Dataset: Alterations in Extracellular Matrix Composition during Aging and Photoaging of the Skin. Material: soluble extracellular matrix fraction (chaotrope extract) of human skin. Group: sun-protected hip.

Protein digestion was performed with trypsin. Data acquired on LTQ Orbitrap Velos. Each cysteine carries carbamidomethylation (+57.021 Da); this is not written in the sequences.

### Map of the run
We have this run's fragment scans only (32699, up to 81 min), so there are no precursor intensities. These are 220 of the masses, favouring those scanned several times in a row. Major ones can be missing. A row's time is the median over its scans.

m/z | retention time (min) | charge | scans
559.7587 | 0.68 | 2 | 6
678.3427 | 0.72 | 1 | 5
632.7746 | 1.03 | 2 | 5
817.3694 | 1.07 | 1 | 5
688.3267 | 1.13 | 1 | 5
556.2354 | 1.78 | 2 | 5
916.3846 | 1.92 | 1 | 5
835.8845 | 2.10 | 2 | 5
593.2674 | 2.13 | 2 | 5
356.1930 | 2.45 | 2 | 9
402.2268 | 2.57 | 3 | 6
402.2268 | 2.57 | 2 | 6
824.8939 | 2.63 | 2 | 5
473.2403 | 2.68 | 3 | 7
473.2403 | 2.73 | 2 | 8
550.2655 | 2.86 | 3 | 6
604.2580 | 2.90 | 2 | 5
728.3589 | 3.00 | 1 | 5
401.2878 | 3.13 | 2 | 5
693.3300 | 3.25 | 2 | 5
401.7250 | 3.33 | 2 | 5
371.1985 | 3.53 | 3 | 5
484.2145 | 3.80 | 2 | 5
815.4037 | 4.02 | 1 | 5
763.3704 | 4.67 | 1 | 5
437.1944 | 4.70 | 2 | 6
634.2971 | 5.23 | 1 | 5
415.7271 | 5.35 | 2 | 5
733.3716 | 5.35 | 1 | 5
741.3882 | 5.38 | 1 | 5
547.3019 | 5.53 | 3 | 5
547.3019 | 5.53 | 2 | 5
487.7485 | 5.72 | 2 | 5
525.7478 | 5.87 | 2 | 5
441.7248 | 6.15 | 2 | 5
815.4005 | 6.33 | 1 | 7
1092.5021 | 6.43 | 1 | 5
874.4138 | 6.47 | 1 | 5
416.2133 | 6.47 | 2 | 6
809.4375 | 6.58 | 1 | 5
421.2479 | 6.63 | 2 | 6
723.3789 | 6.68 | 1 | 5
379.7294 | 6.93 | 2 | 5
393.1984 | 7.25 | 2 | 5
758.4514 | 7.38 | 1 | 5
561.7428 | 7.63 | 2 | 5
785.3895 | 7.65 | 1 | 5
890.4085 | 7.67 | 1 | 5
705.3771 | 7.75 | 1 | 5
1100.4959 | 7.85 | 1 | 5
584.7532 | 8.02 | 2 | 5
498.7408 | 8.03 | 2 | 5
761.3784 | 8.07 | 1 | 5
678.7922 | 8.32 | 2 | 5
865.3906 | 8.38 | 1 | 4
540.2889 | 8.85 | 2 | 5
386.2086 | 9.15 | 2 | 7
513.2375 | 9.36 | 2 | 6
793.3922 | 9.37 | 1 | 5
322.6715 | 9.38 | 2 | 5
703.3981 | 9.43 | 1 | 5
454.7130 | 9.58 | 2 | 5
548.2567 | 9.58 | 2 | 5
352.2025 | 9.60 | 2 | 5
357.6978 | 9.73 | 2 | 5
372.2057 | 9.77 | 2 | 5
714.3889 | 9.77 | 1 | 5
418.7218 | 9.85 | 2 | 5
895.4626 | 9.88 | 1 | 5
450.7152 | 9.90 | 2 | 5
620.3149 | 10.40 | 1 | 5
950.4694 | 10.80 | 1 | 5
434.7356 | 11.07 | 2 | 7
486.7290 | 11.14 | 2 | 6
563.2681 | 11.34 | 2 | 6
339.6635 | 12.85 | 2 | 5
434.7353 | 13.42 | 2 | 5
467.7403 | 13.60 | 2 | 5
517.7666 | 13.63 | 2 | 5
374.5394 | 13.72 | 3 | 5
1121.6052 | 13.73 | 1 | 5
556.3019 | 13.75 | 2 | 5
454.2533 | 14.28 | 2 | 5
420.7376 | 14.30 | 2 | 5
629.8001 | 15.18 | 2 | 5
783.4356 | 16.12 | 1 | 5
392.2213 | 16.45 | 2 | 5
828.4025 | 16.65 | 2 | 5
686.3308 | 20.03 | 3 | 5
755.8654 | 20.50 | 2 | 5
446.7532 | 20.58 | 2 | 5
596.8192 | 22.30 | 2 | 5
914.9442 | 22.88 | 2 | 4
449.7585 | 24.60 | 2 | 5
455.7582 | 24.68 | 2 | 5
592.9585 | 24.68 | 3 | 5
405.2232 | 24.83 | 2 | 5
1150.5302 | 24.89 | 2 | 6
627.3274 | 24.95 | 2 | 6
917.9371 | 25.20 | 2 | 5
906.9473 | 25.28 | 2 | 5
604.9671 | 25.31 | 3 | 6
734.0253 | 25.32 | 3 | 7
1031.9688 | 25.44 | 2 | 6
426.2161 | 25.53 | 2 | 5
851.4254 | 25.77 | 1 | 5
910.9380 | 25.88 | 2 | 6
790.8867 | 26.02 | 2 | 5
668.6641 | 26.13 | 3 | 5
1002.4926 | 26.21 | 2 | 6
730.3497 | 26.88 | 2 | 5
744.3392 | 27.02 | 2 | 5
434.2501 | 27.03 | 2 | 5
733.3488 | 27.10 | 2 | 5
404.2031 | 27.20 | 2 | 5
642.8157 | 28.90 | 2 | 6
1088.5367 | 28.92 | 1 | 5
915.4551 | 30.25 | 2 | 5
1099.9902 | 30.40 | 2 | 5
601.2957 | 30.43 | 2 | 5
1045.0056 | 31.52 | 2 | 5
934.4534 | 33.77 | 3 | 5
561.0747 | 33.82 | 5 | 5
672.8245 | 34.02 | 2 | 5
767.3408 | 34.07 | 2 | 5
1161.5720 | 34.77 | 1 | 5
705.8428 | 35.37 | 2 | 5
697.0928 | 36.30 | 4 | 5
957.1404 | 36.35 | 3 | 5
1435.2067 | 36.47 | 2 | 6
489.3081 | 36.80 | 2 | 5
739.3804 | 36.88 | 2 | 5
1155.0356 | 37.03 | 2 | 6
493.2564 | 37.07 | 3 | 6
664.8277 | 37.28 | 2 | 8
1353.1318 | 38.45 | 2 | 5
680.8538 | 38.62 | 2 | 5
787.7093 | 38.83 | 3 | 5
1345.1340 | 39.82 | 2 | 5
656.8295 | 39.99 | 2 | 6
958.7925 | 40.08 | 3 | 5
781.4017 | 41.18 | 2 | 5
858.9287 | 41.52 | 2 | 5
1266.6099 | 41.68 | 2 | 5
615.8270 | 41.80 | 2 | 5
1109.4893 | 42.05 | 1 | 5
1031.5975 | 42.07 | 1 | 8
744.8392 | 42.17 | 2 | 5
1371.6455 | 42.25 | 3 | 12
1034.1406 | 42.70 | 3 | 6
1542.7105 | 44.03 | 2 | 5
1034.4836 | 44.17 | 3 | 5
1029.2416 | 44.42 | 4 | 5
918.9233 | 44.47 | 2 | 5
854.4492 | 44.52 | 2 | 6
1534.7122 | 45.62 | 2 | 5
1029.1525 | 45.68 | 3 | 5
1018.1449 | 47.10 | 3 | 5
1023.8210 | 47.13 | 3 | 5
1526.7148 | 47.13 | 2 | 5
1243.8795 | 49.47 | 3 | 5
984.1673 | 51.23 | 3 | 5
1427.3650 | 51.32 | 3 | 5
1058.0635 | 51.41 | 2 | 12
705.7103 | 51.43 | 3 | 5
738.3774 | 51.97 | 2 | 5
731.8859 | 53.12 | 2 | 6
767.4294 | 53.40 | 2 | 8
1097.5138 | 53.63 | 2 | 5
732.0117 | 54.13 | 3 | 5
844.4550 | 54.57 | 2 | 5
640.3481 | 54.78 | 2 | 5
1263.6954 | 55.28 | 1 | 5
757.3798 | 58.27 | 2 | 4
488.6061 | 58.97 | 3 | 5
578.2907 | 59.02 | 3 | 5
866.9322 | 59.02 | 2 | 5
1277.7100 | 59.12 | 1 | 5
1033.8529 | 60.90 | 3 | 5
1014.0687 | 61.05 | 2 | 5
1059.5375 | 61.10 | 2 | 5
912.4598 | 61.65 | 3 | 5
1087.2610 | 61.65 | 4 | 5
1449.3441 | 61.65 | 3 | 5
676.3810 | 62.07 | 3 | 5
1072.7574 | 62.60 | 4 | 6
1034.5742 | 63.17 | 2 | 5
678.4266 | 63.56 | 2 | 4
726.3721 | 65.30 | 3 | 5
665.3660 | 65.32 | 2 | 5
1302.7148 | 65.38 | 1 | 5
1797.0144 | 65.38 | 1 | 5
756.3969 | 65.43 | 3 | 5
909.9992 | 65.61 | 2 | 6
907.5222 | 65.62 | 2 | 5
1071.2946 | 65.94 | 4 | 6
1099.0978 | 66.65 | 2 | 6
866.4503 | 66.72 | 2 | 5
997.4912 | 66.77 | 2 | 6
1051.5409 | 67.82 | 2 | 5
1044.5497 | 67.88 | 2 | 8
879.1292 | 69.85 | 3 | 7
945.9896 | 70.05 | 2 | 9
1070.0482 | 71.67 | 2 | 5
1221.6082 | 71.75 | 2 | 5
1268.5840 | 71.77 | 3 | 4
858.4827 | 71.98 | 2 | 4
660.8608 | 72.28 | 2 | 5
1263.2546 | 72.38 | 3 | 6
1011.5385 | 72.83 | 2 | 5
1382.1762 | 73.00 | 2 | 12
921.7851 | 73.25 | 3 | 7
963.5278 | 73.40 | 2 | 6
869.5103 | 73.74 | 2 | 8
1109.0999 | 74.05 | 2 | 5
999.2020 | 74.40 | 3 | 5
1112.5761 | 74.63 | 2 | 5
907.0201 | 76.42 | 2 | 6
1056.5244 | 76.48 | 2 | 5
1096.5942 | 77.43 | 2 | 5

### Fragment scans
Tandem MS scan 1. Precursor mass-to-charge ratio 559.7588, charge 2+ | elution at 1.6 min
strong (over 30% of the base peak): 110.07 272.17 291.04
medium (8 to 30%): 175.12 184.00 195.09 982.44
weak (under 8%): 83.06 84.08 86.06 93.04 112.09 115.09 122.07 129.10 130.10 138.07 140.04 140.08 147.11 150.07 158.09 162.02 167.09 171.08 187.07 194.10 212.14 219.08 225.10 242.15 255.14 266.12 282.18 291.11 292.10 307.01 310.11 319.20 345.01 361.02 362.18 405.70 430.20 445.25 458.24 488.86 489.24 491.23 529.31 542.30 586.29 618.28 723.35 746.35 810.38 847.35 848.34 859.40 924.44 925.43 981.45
Best hit: HGNSHQGEPR (confident, 99%)
Labelled peaks:
ion	m/z
imm. H	110.07
imm. R-NH3	112.09
y_1-NH3	158.09
a_2	167.09
y_1	175.12
int GE	187.07
b_2	195.09
int SH	225.10
y_2-NH3	255.14
int HQ	266.12
y_2	272.17
b_3-NH3	292.10
y_6^2+	362.18
y_7^2+	405.70
y_4	458.24
y_9^2+	491.23
y_5	586.29
y_6	723.35
y_7	810.38
b_8	847.35
y_8	924.44
y_9	981.45

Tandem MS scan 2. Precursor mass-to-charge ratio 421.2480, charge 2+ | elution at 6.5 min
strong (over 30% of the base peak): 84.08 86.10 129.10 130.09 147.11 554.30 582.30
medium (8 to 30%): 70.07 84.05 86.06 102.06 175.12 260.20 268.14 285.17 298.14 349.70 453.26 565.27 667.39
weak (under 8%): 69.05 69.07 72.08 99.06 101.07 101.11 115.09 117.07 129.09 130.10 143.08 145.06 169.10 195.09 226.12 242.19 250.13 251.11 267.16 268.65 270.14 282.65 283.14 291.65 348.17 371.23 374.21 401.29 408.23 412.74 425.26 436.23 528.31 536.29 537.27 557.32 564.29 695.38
Best hit: QRPAEIK (fairly confident, 90%)
Labelled peaks:
ion	m/z
imm. P	70.07
imm. E-H2O	84.05
imm. K-NH3	84.08
imm. L/I	86.10
a_1	101.07
imm. K	101.11
imm. E	102.06
y_1-H2O	129.10
y_1-NH3	130.09
y_1	147.11
int PA	169.10
y_2-H2O	242.19
y_2	260.20
b_2-H2O	267.16
b_2-NH3	268.14
b_5-H2O^2+	282.65
b_5-NH3^2+	283.14
b_2	285.17
b_5^2+	291.65
int PAE	298.14
y_3-H2O	371.23
a_4	425.26
b_4-NH3	436.23
b_4	453.26
a_5	554.30
y_5	557.32
b_5-H2O	564.29
b_5-NH3	565.27
b_5	582.30
a_6	667.39
b_6	695.38

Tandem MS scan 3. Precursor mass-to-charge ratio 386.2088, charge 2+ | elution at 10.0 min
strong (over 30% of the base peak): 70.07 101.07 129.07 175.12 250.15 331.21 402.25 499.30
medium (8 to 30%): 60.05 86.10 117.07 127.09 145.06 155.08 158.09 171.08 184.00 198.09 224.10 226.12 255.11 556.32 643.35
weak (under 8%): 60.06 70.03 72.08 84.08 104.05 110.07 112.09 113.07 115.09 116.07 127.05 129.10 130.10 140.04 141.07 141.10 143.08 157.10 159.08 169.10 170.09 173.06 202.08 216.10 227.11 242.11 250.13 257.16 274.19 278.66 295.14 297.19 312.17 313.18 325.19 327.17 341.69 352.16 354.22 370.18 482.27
Best hit: GASGPAGVR (confident, 99%)
Labelled peaks:
ion	m/z
imm. S	60.05
imm. P	70.07
imm. V	72.08
a_2	101.07
imm. R-NH3	112.09
int SG-CO	117.07
int SG-H2O	127.05
int GP-CO	127.09
b_2	129.07
int GV-CO	129.10
int AS-H2O	141.07
int PA-CO	141.10
int SG	145.06
int GP	155.08
int GV	157.10
y_1-NH3	158.09
int AS	159.08
int PA	169.10
y_1	175.12
b_3-H2O	198.09
b_3	216.10
int SGP-H2O	224.10
int GPA	226.12
int SGP	242.11
y_5^2+	250.15
b_4-H2O	255.11
y_2-NH3	257.16
y_2	274.19
y_6^2+	278.66
y_7-H2O^2+	313.18
int PAGV	325.19
y_3	331.21
b_5-H2O	352.16
b_5	370.18
y_4	402.25
y_5-NH3	482.27
y_5	499.30
y_6	556.32
y_7	643.35

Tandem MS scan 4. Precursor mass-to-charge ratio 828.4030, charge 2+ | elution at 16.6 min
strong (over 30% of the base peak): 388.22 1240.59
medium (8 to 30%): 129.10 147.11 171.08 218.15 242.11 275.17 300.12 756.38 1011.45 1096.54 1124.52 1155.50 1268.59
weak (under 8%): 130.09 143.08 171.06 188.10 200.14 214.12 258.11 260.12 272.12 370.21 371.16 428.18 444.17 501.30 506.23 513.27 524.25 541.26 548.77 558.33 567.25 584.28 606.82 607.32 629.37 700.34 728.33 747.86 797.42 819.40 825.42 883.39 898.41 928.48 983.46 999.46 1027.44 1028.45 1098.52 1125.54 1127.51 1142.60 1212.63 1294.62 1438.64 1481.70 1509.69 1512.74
Best hit: GSP[+15.9949]GEAGRP[+15.9949]GEAGLP[+15.9949]GAK (leaning, 75%)
Labelled peaks:
ion	m/z
y_1-H2O	129.10
y_1-NH3	130.09
int P[+15.9949]G-CO	143.08
y_1	147.11
int P[+15.9949]G	171.08
y_2-H2O	200.14
y_2	218.15
int P[+15.9949]GA	242.11
b_3	258.11
y_3	275.17
int P[+15.9949]GE	300.12
y_4-H2O	370.21
int P[+15.9949]GEA	371.16
y_4	388.22
b_5	444.17
y_5	501.30
int P[+15.9949]GEAGL	541.26
y_6	558.33
int P[+15.9949]GEAGR	584.28
y_13^2+	606.82
y_13^2+ isotope	607.32
y_7	629.37
b_8	728.33
y_16-NH3^2+	747.86
y_16^2+	756.38
y_9-H2O	797.42
p-H2O^2+	819.40
b_10	898.41
y_10	928.48
b_11	1027.44
a_13	1127.51
b_13	1155.50
y_13	1212.63
a_14	1240.59
b_14	1268.59
b_16	1438.64
a_17	1481.70
b_17	1509.69

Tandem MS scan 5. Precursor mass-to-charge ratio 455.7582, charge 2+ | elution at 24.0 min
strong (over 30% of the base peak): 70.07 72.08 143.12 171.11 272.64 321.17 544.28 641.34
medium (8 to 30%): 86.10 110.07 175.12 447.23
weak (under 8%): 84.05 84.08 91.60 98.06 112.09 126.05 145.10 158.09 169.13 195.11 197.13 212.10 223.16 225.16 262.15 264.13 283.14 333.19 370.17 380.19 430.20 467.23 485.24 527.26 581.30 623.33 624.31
Best hit: GLVPPNASR (confident, 99%)
Labelled peaks:
ion	m/z
imm. P	70.07
imm. V	72.08
imm. L/I	86.10
imm. R-NH3	112.09
a_2	143.12
y_1-NH3	158.09
int VP-CO	169.13
b_2	171.11
y_1	175.12
int PP	195.11
int VP	197.13
int PN	212.10
y_2	262.15
y_5-NH3^2+	264.13
y_5^2+	272.64
int PNA	283.14
y_6^2+	321.17
y_3	333.19
int PNAS	370.17
int PPNA	380.19
y_4-NH3	430.20
y_4	447.23
y_5-NH3	527.26
y_5	544.28
y_6-H2O	623.33
y_6-NH3	624.31
y_6	641.34

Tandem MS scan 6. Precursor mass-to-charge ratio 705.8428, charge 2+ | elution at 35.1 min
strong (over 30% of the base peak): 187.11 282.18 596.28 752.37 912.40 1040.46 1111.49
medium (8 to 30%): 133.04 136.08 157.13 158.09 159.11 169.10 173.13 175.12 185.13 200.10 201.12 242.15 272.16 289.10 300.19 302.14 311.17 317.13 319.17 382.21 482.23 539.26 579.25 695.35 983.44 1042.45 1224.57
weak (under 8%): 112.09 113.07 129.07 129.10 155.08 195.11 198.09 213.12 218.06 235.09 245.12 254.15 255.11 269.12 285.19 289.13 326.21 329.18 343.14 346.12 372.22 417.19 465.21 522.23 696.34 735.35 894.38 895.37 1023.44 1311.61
Best hit: VSLAGACGVGGYGSR (confident, 99%)
Labelled peaks:
ion	m/z
imm. R-NH3	112.09
int AG	129.07
imm. C(cam)	133.04
imm. Y	136.08
int LA-CO	157.13
y_1-NH3	158.09
a_2	159.11
b_2-H2O	169.10
int SL-CO	173.13
y_1	175.12
int LA	185.13
b_2	187.11
int AGA	200.10
int SL	201.12
int CG	218.06
int LAG	242.15
y_2-NH3	245.12
int SLA-H2O	254.15
int SLA	272.16
b_3-H2O	282.18
int GAC	289.10
b_3	300.19
y_3-NH3	302.14
int CGV	317.13
y_3	319.17
int SLAG	329.18
int GACG	346.12
y_4-NH3	465.21
y_4	482.23
y_5-NH3	522.23
y_5	539.26
y_6-NH3	579.25
y_6	596.28
y_7	695.35
y_8-NH3	735.35
y_8	752.37
y_9-H2O	894.38
y_9-NH3	895.37
y_9	912.40
y_10	983.44
y_11-NH3	1023.44
y_11	1040.46
y_12	1111.49
y_14	1311.61

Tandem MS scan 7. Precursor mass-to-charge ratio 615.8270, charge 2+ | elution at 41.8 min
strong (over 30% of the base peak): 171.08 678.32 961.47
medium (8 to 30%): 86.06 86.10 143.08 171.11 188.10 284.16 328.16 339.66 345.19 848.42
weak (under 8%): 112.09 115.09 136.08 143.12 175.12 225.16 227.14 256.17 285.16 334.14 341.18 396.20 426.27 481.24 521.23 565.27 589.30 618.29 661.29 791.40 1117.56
Best hit: LGVP[+15.9949]GLP[+15.9949]GYP[+15.9949]GR (leaning, 75%)
Labelled peaks:
ion	m/z
imm. L/I	86.10
imm. R-NH3	112.09
imm. Y	136.08
int P[+15.9949]G-CO	143.08
a_2	143.12
int P[+15.9949]G	171.08
b_2	171.11
y_1	175.12
int LP[+15.9949]	227.14
int P[+15.9949]GL	284.16
y_3-NH3	328.16
int P[+15.9949]GY	334.14
y_6^2+	339.66
int GLP[+15.9949]G	341.18
y_3	345.19
y_7^2+	396.20
y_9^2+	481.24
y_5	565.27
y_6-NH3	661.29
y_6	678.32
y_7	791.40
y_8	848.42
y_9	961.47
y_11	1117.56

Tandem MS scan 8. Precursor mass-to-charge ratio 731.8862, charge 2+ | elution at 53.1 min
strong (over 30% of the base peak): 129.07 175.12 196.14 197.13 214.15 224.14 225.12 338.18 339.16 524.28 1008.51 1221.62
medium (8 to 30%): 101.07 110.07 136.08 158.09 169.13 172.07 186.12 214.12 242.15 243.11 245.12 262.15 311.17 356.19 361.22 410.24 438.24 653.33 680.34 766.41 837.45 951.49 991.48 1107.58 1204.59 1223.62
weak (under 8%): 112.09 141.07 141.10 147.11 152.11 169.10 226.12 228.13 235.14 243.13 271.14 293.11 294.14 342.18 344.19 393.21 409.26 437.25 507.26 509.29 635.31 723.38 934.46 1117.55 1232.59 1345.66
Best hit: QINVGNALEYVSR (confident, 99%)
Labelled peaks:
ion	m/z
a_1	101.07
imm. R-NH3	112.09
imm. Y	136.08
y_1-NH3	158.09
int GN	172.07
y_1	175.12
a_2	214.15
b_2-H2O	224.14
b_2-NH3	225.12
int IN	228.13
b_2	242.15
int GNA	243.11
int LE	243.13
y_2-NH3	245.12
y_2	262.15
int NVG	271.14
int EY	293.11
b_3-H2O	338.18
b_3-NH3	339.16
int VGNA	342.18
y_3-NH3	344.19
b_3	356.19
y_3	361.22
b_4-H2O	437.25
b_4-NH3	438.24
y_4-NH3	507.26
y_4	524.28
y_5-H2O	635.31
y_5	653.33
b_7-NH3	680.34
p-NH3^2+	723.38
y_6	766.41
y_7	837.45
y_8-NH3	934.46
y_8	951.49
y_9-NH3	991.48
y_9	1008.51
y_10	1107.58
y_11-NH3	1204.59
y_11	1221.62

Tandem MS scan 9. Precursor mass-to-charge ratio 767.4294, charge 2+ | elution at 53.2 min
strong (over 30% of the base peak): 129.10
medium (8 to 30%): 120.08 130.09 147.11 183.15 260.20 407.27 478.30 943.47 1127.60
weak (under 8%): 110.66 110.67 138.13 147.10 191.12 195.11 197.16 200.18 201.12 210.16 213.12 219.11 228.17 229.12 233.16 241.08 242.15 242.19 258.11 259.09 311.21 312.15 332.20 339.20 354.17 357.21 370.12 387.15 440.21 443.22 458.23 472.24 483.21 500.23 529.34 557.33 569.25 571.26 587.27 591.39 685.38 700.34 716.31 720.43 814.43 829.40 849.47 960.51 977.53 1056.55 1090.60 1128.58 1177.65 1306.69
Best hit: KVESLQEEIAFLK (confident, 99%)
Labelled peaks:
ion	m/z
imm. F	120.08
y_1-H2O	129.10
y_1-NH3	130.09
y_1	147.11
int AF-CO	191.12
a_2	200.18
int SL	201.12
b_2-H2O	210.16
int AF	219.11
b_2	228.17
int VE	229.12
int EE-H2O	241.08
int LQ	242.15
y_2-H2O	242.19
int QE	258.11
int EE	259.09
y_2	260.20
int IAF	332.20
b_3-H2O	339.20
b_3	357.21
int QEE	387.15
y_3	407.27
int ESLQ	458.23
b_8^2+	472.24
y_4	478.30
int LQEE	500.23
a_5	529.34
b_5	557.33
y_5	591.39
b_6	685.38
y_6	720.43
b_7	814.43
y_7	849.47
b_8	943.47
y_8-NH3	960.51
y_8	977.53
b_9	1056.55
y_9	1090.60
b_10	1127.60
y_10	1177.65
y_11	1306.69

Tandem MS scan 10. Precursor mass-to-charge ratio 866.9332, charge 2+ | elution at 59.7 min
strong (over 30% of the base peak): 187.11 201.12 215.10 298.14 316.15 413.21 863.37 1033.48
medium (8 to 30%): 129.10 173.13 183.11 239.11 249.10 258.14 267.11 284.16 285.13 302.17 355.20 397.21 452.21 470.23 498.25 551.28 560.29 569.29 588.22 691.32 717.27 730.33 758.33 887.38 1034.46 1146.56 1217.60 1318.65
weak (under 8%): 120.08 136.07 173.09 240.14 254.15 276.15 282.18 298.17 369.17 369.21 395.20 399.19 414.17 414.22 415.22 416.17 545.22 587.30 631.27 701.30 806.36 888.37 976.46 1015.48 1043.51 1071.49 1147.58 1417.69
Best hit: DVTVTAIGIGDMFHEK (confident, 99%)
Labelled peaks:
ion	m/z
imm. F	120.08
y_1-H2O	129.10
int TA	173.09
int VT-CO	173.13
int VT-H2O	183.11
a_2	187.11
int VT	201.12
b_2	215.10
int HE-CO	239.11
int HE-H2O	249.10
y_2-H2O	258.14
int HE	267.11
y_2	276.15
int TVT-H2O	284.16
int FH	285.13
b_3-H2O	298.14
int TVT	302.17
b_3	316.15
y_3-H2O	395.20
b_4-H2O	397.21
y_3	413.21
int FHE	414.17
b_4	415.22
int MFH	416.17
b_5-H2O	498.25
int MFHE	545.22
b_6-H2O	569.29
b_6	587.30
y_5	691.32
y_7	863.37
y_8	976.46
y_9	1033.48
y_10	1146.56
y_11	1217.60
y_12	1318.65

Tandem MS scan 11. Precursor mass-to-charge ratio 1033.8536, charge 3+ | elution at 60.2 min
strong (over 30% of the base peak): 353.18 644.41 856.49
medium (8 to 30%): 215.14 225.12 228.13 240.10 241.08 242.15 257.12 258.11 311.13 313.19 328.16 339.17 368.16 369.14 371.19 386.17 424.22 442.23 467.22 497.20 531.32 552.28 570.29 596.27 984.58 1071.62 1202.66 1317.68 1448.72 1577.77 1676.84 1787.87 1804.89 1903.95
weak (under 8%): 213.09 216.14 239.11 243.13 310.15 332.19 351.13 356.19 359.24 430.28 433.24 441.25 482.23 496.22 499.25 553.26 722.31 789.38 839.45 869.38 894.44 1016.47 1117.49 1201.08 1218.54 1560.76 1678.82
Best hit: ELQAQLQEQQVQVEMDMSKPDLTAALR (confident, 99%)
Labelled peaks:
ion	m/z
int PD	213.09
a_2	215.14
int SK	216.14
b_2-H2O	225.12
int QV	228.13
int QE-H2O	240.10
int LQ	242.15
b_2	243.13
int QQ	257.12
int QE	258.11
int LQA	313.19
int QAQ	328.16
b_3-H2O	353.18
int QQV	356.19
y_3	359.24
int QEQ-H2O	368.16
b_3	371.19
int QEQ	386.17
b_4-H2O	424.22
y_4	430.28
b_4	442.23
int QLQE	499.25
y_5	531.32
b_5-H2O	552.28
b_5-NH3	553.26
b_5	570.29
y_6	644.41
y_14^2+	789.38
y_8	856.49
y_16-NH3^2+	894.44
y_9	984.58
y_10	1071.62
y_11	1202.66
y_12	1317.68
y_13	1448.72
y_14	1577.77
y_15	1676.84
y_16-NH3	1787.87
y_16	1804.89
y_17	1903.95

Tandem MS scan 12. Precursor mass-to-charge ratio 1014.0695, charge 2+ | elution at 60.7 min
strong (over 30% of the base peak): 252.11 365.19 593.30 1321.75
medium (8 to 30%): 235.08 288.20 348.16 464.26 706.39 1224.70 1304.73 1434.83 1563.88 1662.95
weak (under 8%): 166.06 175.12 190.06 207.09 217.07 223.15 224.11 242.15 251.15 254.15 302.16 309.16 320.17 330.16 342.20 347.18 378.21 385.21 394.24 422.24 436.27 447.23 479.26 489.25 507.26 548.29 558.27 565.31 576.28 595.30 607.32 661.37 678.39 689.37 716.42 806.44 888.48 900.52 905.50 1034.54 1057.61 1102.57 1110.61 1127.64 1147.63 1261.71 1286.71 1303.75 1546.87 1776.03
Best hit: NHLVEIPPNLPSSLVELR (confident, 99%)
Labelled peaks:
ion	m/z
y_1	175.12
int HL-CO	223.15
a_2	224.11
b_2-NH3	235.08
int HL	251.15
b_2	252.11
y_2	288.20
int PPN	309.16
int LVE	342.20
b_3-H2O	347.18
b_3-NH3	348.16
b_3	365.19
int LPSS	385.21
int IPPN	422.24
a_4	436.27
b_4-NH3	447.23
b_4	464.26
int HLVE	479.26
a_5	565.31
b_5-NH3	576.28
b_5	593.30
y_12^2+	661.37
a_6	678.39
b_6-NH3	689.37
b_6	706.39
y_6	716.42
y_8	900.52
b_10-NH3	1110.61
y_12-H2O	1303.75
y_12-NH3	1304.73
y_12	1321.75
y_13	1434.83
y_14-NH3	1546.87
y_14	1563.88
y_15	1662.95
y_16	1776.03

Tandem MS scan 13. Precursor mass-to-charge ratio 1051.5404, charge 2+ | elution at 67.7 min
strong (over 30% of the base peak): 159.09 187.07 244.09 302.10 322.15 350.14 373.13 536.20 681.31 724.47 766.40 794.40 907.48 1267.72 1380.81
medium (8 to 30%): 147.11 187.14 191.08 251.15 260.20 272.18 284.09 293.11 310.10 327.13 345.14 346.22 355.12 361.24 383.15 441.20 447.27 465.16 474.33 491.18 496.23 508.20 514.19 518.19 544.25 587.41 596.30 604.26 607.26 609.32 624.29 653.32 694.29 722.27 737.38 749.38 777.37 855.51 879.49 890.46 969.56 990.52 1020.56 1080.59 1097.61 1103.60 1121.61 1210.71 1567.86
Best hit: ADGEYWLGLQNMHLLTLK (confident, 99%)
Labelled peaks:
ion	m/z
y_1	147.11
imm. W	159.09
b_2	187.07
b_3	244.09
y_2	260.20
int DGE-H2O	284.09
int DGE	302.10
a_4	345.14
b_4-H2O	355.12
y_3	361.24
b_4	373.13
int NMH	383.15
int DGEY	465.16
y_4	474.33
int NMHL	496.23
a_5	508.20
b_5-H2O	518.19
b_5	536.20
y_5	587.41
a_6	694.29
b_6	722.27
y_6	724.47
y_7	855.51
y_8	969.56
y_9-NH3	1080.59
y_9	1097.61
y_10	1210.71
y_11	1267.72
y_12	1380.81

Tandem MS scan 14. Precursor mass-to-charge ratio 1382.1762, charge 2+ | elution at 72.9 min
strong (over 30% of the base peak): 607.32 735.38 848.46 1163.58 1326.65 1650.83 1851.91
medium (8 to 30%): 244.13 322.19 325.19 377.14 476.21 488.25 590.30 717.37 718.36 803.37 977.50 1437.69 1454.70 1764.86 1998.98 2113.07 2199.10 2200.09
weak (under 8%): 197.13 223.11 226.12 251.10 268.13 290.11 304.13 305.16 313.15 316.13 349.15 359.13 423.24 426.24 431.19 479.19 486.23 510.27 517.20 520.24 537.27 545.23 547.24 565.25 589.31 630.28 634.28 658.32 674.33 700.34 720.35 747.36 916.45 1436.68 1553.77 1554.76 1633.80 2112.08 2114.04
Best hit: ASYSGVSLFSNPVQYWEIQPSTFR (confident, 99%)
Labelled peaks:
ion	m/z
int PV	197.13
int SY-CO	223.11
int QP	226.12
int SGV	244.13
int SY	251.10
b_3-H2O	304.13
y_2-NH3	305.16
int QPS	313.15
int WE	316.13
y_2	322.19
int PVQ	325.19
int FSN	349.15
y_3	423.24
int IQPS	426.24
int YWE	479.19
int PVQY	488.25
y_4	510.27
a_6	537.27
b_6-H2O	547.24
b_6	565.25
y_5-H2O	589.31
y_5-NH3	590.30
y_5	607.32
b_7-H2O	634.28
int PVQYW	674.33
y_6-H2O	717.37
y_6-NH3	718.36
y_6	735.38
b_8-H2O	747.36
int PVQYWE	803.37
y_7	848.46
y_8	977.50
y_9	1163.58
y_10	1326.65
y_11-H2O	1436.68
b_14	1437.69
y_11	1454.70
y_12	1553.77
y_12 isotope	1554.76
y_13-NH3	1633.80
y_13	1650.83
y_14	1764.86
y_15	1851.91
y_16	1998.98
y_17	2112.08
y_17 isotope	2113.07
y_18	2199.10
y_18 isotope	2200.09

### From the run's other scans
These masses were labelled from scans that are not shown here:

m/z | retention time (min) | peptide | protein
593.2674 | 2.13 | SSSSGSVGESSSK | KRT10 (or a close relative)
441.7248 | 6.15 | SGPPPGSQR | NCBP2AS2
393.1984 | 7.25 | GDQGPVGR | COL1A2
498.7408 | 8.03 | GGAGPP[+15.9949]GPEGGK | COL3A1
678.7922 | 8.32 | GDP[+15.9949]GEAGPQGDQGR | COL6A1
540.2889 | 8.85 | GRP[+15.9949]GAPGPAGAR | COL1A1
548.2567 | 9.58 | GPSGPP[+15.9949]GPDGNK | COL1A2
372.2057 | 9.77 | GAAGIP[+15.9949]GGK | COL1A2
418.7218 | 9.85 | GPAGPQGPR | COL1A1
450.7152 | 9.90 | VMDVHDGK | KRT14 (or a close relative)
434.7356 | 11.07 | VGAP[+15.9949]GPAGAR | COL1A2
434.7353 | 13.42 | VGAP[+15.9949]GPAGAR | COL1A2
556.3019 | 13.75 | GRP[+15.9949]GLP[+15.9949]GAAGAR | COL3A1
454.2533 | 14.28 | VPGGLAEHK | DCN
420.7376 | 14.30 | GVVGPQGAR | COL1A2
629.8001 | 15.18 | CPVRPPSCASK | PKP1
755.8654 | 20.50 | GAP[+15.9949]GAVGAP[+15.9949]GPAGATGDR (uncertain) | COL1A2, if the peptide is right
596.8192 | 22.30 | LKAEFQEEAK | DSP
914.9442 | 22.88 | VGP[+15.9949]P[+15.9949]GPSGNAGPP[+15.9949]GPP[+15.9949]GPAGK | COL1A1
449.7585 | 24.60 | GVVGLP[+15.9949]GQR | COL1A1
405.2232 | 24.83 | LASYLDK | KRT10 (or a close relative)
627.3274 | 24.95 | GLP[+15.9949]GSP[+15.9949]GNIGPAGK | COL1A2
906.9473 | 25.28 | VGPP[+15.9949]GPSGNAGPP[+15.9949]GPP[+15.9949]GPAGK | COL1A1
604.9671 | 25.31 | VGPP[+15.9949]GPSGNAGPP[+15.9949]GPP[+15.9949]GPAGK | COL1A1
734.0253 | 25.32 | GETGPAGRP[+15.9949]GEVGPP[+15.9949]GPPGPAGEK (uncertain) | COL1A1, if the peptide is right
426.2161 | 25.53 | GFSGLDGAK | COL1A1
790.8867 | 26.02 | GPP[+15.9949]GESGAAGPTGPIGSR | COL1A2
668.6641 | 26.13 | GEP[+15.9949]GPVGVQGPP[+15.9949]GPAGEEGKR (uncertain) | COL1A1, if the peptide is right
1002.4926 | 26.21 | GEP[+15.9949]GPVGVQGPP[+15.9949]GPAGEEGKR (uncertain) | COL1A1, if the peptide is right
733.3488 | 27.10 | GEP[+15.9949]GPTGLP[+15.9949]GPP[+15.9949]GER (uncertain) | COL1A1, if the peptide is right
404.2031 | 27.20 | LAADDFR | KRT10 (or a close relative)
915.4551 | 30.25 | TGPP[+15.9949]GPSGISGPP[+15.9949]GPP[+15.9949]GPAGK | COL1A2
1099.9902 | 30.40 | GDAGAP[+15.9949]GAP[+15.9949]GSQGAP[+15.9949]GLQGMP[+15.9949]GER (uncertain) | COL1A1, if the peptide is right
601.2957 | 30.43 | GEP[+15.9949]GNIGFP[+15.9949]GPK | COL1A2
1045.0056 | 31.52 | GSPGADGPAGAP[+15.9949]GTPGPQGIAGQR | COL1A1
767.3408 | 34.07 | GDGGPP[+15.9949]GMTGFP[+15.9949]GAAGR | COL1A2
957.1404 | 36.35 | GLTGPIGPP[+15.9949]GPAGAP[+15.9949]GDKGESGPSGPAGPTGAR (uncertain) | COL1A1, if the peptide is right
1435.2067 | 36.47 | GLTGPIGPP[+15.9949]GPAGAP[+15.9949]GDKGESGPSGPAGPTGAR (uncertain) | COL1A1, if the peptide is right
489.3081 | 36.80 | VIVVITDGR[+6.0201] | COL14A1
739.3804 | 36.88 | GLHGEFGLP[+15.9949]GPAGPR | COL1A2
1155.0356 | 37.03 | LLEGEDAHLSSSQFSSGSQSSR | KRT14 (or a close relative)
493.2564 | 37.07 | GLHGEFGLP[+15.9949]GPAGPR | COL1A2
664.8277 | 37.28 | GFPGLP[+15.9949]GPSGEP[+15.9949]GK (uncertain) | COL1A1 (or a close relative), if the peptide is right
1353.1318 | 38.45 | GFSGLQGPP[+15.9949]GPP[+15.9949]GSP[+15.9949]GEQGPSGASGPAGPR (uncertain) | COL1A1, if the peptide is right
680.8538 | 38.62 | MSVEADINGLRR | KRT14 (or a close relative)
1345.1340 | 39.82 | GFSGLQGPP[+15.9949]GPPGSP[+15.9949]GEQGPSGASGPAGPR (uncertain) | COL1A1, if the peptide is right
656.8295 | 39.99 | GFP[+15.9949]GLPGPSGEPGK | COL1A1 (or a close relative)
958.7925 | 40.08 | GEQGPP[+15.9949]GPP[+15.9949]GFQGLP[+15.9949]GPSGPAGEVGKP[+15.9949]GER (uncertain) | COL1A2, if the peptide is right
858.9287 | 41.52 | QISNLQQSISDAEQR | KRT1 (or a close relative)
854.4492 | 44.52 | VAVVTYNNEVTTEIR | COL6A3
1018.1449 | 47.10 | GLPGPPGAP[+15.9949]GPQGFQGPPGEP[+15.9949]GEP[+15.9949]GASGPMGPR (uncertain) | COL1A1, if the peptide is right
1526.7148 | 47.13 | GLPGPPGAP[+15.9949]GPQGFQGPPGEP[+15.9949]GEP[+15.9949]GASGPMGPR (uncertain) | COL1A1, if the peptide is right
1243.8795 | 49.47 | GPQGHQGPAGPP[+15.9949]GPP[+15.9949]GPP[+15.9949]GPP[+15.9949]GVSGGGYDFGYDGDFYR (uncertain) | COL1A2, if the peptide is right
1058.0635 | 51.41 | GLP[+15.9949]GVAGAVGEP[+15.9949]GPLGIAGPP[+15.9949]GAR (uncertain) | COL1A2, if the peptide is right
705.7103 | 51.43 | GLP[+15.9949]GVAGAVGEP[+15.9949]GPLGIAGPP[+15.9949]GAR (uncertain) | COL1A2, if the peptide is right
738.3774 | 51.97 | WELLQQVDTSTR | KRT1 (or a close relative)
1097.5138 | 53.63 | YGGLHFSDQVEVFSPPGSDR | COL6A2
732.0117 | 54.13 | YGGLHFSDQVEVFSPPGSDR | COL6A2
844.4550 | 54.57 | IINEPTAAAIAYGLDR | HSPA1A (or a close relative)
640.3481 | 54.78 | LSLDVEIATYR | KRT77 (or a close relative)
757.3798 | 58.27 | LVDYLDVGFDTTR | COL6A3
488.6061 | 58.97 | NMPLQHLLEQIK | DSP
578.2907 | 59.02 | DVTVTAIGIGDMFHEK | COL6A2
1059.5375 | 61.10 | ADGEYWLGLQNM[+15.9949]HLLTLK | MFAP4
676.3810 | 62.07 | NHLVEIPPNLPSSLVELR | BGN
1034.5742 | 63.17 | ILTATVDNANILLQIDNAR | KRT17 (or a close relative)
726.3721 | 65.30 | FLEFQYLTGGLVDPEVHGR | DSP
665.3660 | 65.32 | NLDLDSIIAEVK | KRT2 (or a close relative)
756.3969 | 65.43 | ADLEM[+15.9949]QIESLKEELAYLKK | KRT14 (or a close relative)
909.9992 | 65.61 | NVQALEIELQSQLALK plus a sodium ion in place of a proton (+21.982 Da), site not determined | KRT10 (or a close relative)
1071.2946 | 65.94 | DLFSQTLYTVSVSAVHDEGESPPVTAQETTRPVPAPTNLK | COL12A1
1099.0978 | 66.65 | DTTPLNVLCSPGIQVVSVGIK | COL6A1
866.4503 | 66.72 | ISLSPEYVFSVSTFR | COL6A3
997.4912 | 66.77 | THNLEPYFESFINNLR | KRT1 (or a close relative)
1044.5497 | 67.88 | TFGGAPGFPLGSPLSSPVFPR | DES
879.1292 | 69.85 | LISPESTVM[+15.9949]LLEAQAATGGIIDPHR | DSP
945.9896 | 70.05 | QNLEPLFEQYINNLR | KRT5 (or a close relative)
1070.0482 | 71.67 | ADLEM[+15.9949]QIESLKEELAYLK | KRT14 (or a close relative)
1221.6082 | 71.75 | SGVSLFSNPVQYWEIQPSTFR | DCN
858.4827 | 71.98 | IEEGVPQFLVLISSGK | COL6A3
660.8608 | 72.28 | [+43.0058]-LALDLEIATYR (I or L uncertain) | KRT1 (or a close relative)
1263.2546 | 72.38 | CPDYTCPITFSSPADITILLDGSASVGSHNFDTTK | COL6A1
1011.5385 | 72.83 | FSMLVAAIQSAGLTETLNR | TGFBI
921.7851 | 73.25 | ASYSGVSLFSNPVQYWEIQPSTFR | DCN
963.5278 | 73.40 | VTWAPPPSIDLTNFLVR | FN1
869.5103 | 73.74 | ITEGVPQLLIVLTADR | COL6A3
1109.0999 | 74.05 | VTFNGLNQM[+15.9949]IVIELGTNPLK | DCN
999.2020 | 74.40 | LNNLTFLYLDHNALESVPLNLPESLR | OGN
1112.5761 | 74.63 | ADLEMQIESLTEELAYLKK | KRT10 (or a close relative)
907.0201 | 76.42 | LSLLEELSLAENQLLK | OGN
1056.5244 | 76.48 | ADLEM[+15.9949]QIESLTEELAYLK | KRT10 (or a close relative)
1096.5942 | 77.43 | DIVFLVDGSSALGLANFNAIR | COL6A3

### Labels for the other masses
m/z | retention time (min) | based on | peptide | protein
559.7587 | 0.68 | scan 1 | HGNSHQGEPR | KRT10 (or a close relative)
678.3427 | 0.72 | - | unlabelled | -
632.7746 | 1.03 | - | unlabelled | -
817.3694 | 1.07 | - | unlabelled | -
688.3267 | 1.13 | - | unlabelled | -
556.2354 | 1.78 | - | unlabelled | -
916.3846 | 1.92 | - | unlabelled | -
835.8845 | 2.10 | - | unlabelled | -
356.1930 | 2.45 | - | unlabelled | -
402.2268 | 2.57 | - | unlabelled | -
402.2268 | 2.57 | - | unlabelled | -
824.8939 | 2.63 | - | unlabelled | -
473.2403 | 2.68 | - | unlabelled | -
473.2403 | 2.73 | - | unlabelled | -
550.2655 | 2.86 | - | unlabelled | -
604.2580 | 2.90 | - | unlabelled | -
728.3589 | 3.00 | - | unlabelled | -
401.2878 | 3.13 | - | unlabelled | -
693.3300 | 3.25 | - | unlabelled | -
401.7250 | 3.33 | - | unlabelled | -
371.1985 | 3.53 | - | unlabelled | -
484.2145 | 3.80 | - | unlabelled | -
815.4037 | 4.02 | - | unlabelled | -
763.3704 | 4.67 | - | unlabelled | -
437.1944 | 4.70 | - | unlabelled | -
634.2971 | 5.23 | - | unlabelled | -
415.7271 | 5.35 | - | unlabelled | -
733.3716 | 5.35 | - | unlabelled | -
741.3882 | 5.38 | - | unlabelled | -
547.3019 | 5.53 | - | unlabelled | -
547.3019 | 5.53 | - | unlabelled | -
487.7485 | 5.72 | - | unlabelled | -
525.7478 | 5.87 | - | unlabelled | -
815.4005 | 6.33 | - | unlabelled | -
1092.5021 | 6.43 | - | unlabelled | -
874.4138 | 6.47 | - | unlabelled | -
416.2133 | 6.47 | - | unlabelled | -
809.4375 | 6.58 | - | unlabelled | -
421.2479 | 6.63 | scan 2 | QRPAEIK | KRT14 (or a close relative)
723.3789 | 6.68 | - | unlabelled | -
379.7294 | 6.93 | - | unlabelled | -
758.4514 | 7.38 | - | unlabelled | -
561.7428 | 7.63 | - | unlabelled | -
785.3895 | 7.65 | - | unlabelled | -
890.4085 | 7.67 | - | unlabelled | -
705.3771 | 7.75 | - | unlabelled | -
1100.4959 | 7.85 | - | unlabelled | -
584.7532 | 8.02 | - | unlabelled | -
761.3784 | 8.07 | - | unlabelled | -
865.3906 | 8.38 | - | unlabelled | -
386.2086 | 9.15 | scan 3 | GASGPAGVR | COL1A2
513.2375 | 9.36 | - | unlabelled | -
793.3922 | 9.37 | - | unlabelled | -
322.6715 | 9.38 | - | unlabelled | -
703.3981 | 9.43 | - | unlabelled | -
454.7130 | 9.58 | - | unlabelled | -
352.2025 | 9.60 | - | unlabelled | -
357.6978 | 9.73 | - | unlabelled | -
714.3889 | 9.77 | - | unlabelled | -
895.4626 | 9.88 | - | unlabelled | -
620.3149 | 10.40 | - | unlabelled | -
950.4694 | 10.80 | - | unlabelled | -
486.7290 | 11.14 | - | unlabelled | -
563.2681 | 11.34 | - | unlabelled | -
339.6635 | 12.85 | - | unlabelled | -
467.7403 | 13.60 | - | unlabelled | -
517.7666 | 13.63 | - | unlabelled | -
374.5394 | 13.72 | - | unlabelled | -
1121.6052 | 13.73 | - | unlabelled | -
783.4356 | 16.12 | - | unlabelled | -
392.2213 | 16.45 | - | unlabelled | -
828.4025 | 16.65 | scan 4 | GSP[+15.9949]GEAGRP[+15.9949]GEAGLP[+15.9949]GAK (uncertain) | COL1A1, if the peptide is right
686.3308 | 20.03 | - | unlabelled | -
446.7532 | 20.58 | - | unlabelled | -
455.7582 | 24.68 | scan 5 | GLVPPNASR | LGALS7
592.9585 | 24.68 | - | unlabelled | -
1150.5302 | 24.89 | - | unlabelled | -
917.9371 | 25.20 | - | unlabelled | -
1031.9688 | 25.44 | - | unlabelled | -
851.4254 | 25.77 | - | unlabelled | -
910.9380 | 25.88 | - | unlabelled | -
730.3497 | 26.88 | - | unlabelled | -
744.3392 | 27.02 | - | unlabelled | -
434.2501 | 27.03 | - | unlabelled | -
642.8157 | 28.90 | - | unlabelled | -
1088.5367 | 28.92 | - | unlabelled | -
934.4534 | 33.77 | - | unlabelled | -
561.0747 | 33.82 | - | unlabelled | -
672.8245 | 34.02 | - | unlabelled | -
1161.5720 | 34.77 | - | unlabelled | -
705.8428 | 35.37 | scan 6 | VSLAGACGVGGYGSR | KRT5 (or a close relative)
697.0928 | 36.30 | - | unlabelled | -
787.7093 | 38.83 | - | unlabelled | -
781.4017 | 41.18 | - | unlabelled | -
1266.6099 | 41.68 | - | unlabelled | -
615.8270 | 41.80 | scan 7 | LGVP[+15.9949]GLP[+15.9949]GYP[+15.9949]GR (uncertain) | COL5A1 (or a close relative), if the peptide is right
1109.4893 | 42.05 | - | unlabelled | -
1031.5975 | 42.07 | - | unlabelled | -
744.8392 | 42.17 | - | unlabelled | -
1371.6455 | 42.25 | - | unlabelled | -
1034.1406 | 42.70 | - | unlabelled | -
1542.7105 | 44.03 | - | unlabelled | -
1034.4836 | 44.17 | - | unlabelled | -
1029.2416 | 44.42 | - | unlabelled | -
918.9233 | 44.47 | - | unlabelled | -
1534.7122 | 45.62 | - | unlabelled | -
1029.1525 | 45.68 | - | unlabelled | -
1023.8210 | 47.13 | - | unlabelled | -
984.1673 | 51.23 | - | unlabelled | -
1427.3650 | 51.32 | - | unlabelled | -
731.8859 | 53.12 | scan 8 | QINVGNALEYVSR | COL6A3
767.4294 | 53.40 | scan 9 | KVESLQEEIAFLK | VIM
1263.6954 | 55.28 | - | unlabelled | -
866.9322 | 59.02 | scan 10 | DVTVTAIGIGDMFHEK | COL6A2
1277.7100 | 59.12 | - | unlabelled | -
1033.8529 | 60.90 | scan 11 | ELQAQLQEQQVQVEMDMSKPDLTAALR | DES
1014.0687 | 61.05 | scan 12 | NHLVEIPPNLPSSLVELR | BGN
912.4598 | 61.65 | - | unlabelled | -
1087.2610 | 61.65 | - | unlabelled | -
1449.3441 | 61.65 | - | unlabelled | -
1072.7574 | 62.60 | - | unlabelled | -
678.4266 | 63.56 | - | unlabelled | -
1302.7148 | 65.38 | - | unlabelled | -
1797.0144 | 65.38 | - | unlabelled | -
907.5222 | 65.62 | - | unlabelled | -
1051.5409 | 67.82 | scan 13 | ADGEYWLGLQNMHLLTLK | MFAP4
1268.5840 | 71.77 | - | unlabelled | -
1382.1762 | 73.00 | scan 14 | ASYSGVSLFSNPVQYWEIQPSTFR | DCN

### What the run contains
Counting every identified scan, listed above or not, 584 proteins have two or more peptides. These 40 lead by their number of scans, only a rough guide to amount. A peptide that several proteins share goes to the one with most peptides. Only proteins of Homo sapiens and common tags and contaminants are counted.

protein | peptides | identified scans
Keratin, type I cytoskeletal 10 (KRT10, P13645) | 73 | 790
Collagen alpha-3(VI) chain (COL6A3, P12111) | 180 | 619
Keratin, type II cytoskeletal 1 (KRT1, P04264) | 64 | 457
Collagen alpha-1(I) chain (COL1A1, P02452) | 70 | 417
Keratin, type II cytoskeletal 2 epidermal (KRT2, P35908) | 72 | 388
Keratin, type I cytoskeletal 14 (KRT14, P02533) | 52 | 387
Desmoplakin (DSP, P15924) | 193 | 366
Collagen alpha-2(I) chain (COL1A2, P08123) | 74 | 318
Plectin (PLEC, Q15149) | 206 | 258
Keratin, type II cytoskeletal 5 (KRT5, P13647) | 52 | 258
Collagen alpha-1(VI) chain (COL6A1, P12109) | 56 | 247
Neuroblast differentiation-associated protein AHNAK (AHNAK, Q09666) | 181 | 222
Tenascin-X (TNXB, P22105) | 145 | 195
Collagen alpha-1(III) chain (COL3A1, P02461) | 52 | 195
Decorin (DCN, P07585) | 49 | 195
Basement membrane-specific heparan sulfate proteoglycan core protein (HSPG2, P98160) | 125 | 180
Fibrillin-1 (FBN1, P35555) | 100 | 180
Collagen alpha-2(VI) chain (COL6A2, P12110) | 48 | 162
Filamin-A (FLNA, P21333) | 97 | 132
Myosin-11 (MYH11, P35749) | 92 | 127
Epiplakin (EPPK1, P58107) | 89 | 122
Vimentin (VIM, P08670) | 45 | 113
Periostin (POSTN, Q15063) | 46 | 111
Desmin (DES, P17661) | 39 | 110
Fibronectin (FN1, P02751) | 74 | 106
Mimecan (OGN, P20774) | 28 | 103
Junction plakoglobin (JUP, P14923) | 43 | 98
Prelamin-A/C (LMNA, P02545) | 50 | 96
Galectin-7 (LGALS7, P47929) | 10 | 93
Transforming growth factor-beta-induced protein ig-h3 (TGFBI, Q15582) | 30 | 89
Myosin-9 (MYH9, P35579) | 69 | 88
Filaggrin (FLG, P20930) | 53 | 86
Collagen alpha-1(XII) chain (COL12A1, Q99715) | 59 | 81
Collagen alpha-1(XIV) chain (COL14A1, Q05707) | 56 | 81
Albumin (ALB, P02768) | 46 | 76
Prolargin (PRELP, P51888) | 21 | 74
Collagen alpha-1(VII) chain (COL7A1, Q02388) | 53 | 73
Spectrin alpha chain, non-erythrocytic 1 (SPTAN1, Q13813) | 62 | 70
Laminin subunit beta-2 (LAMB2, P55268) | 51 | 69
Keratin, type I cytoskeletal 15 (KRT15, P19012) | 31 | 66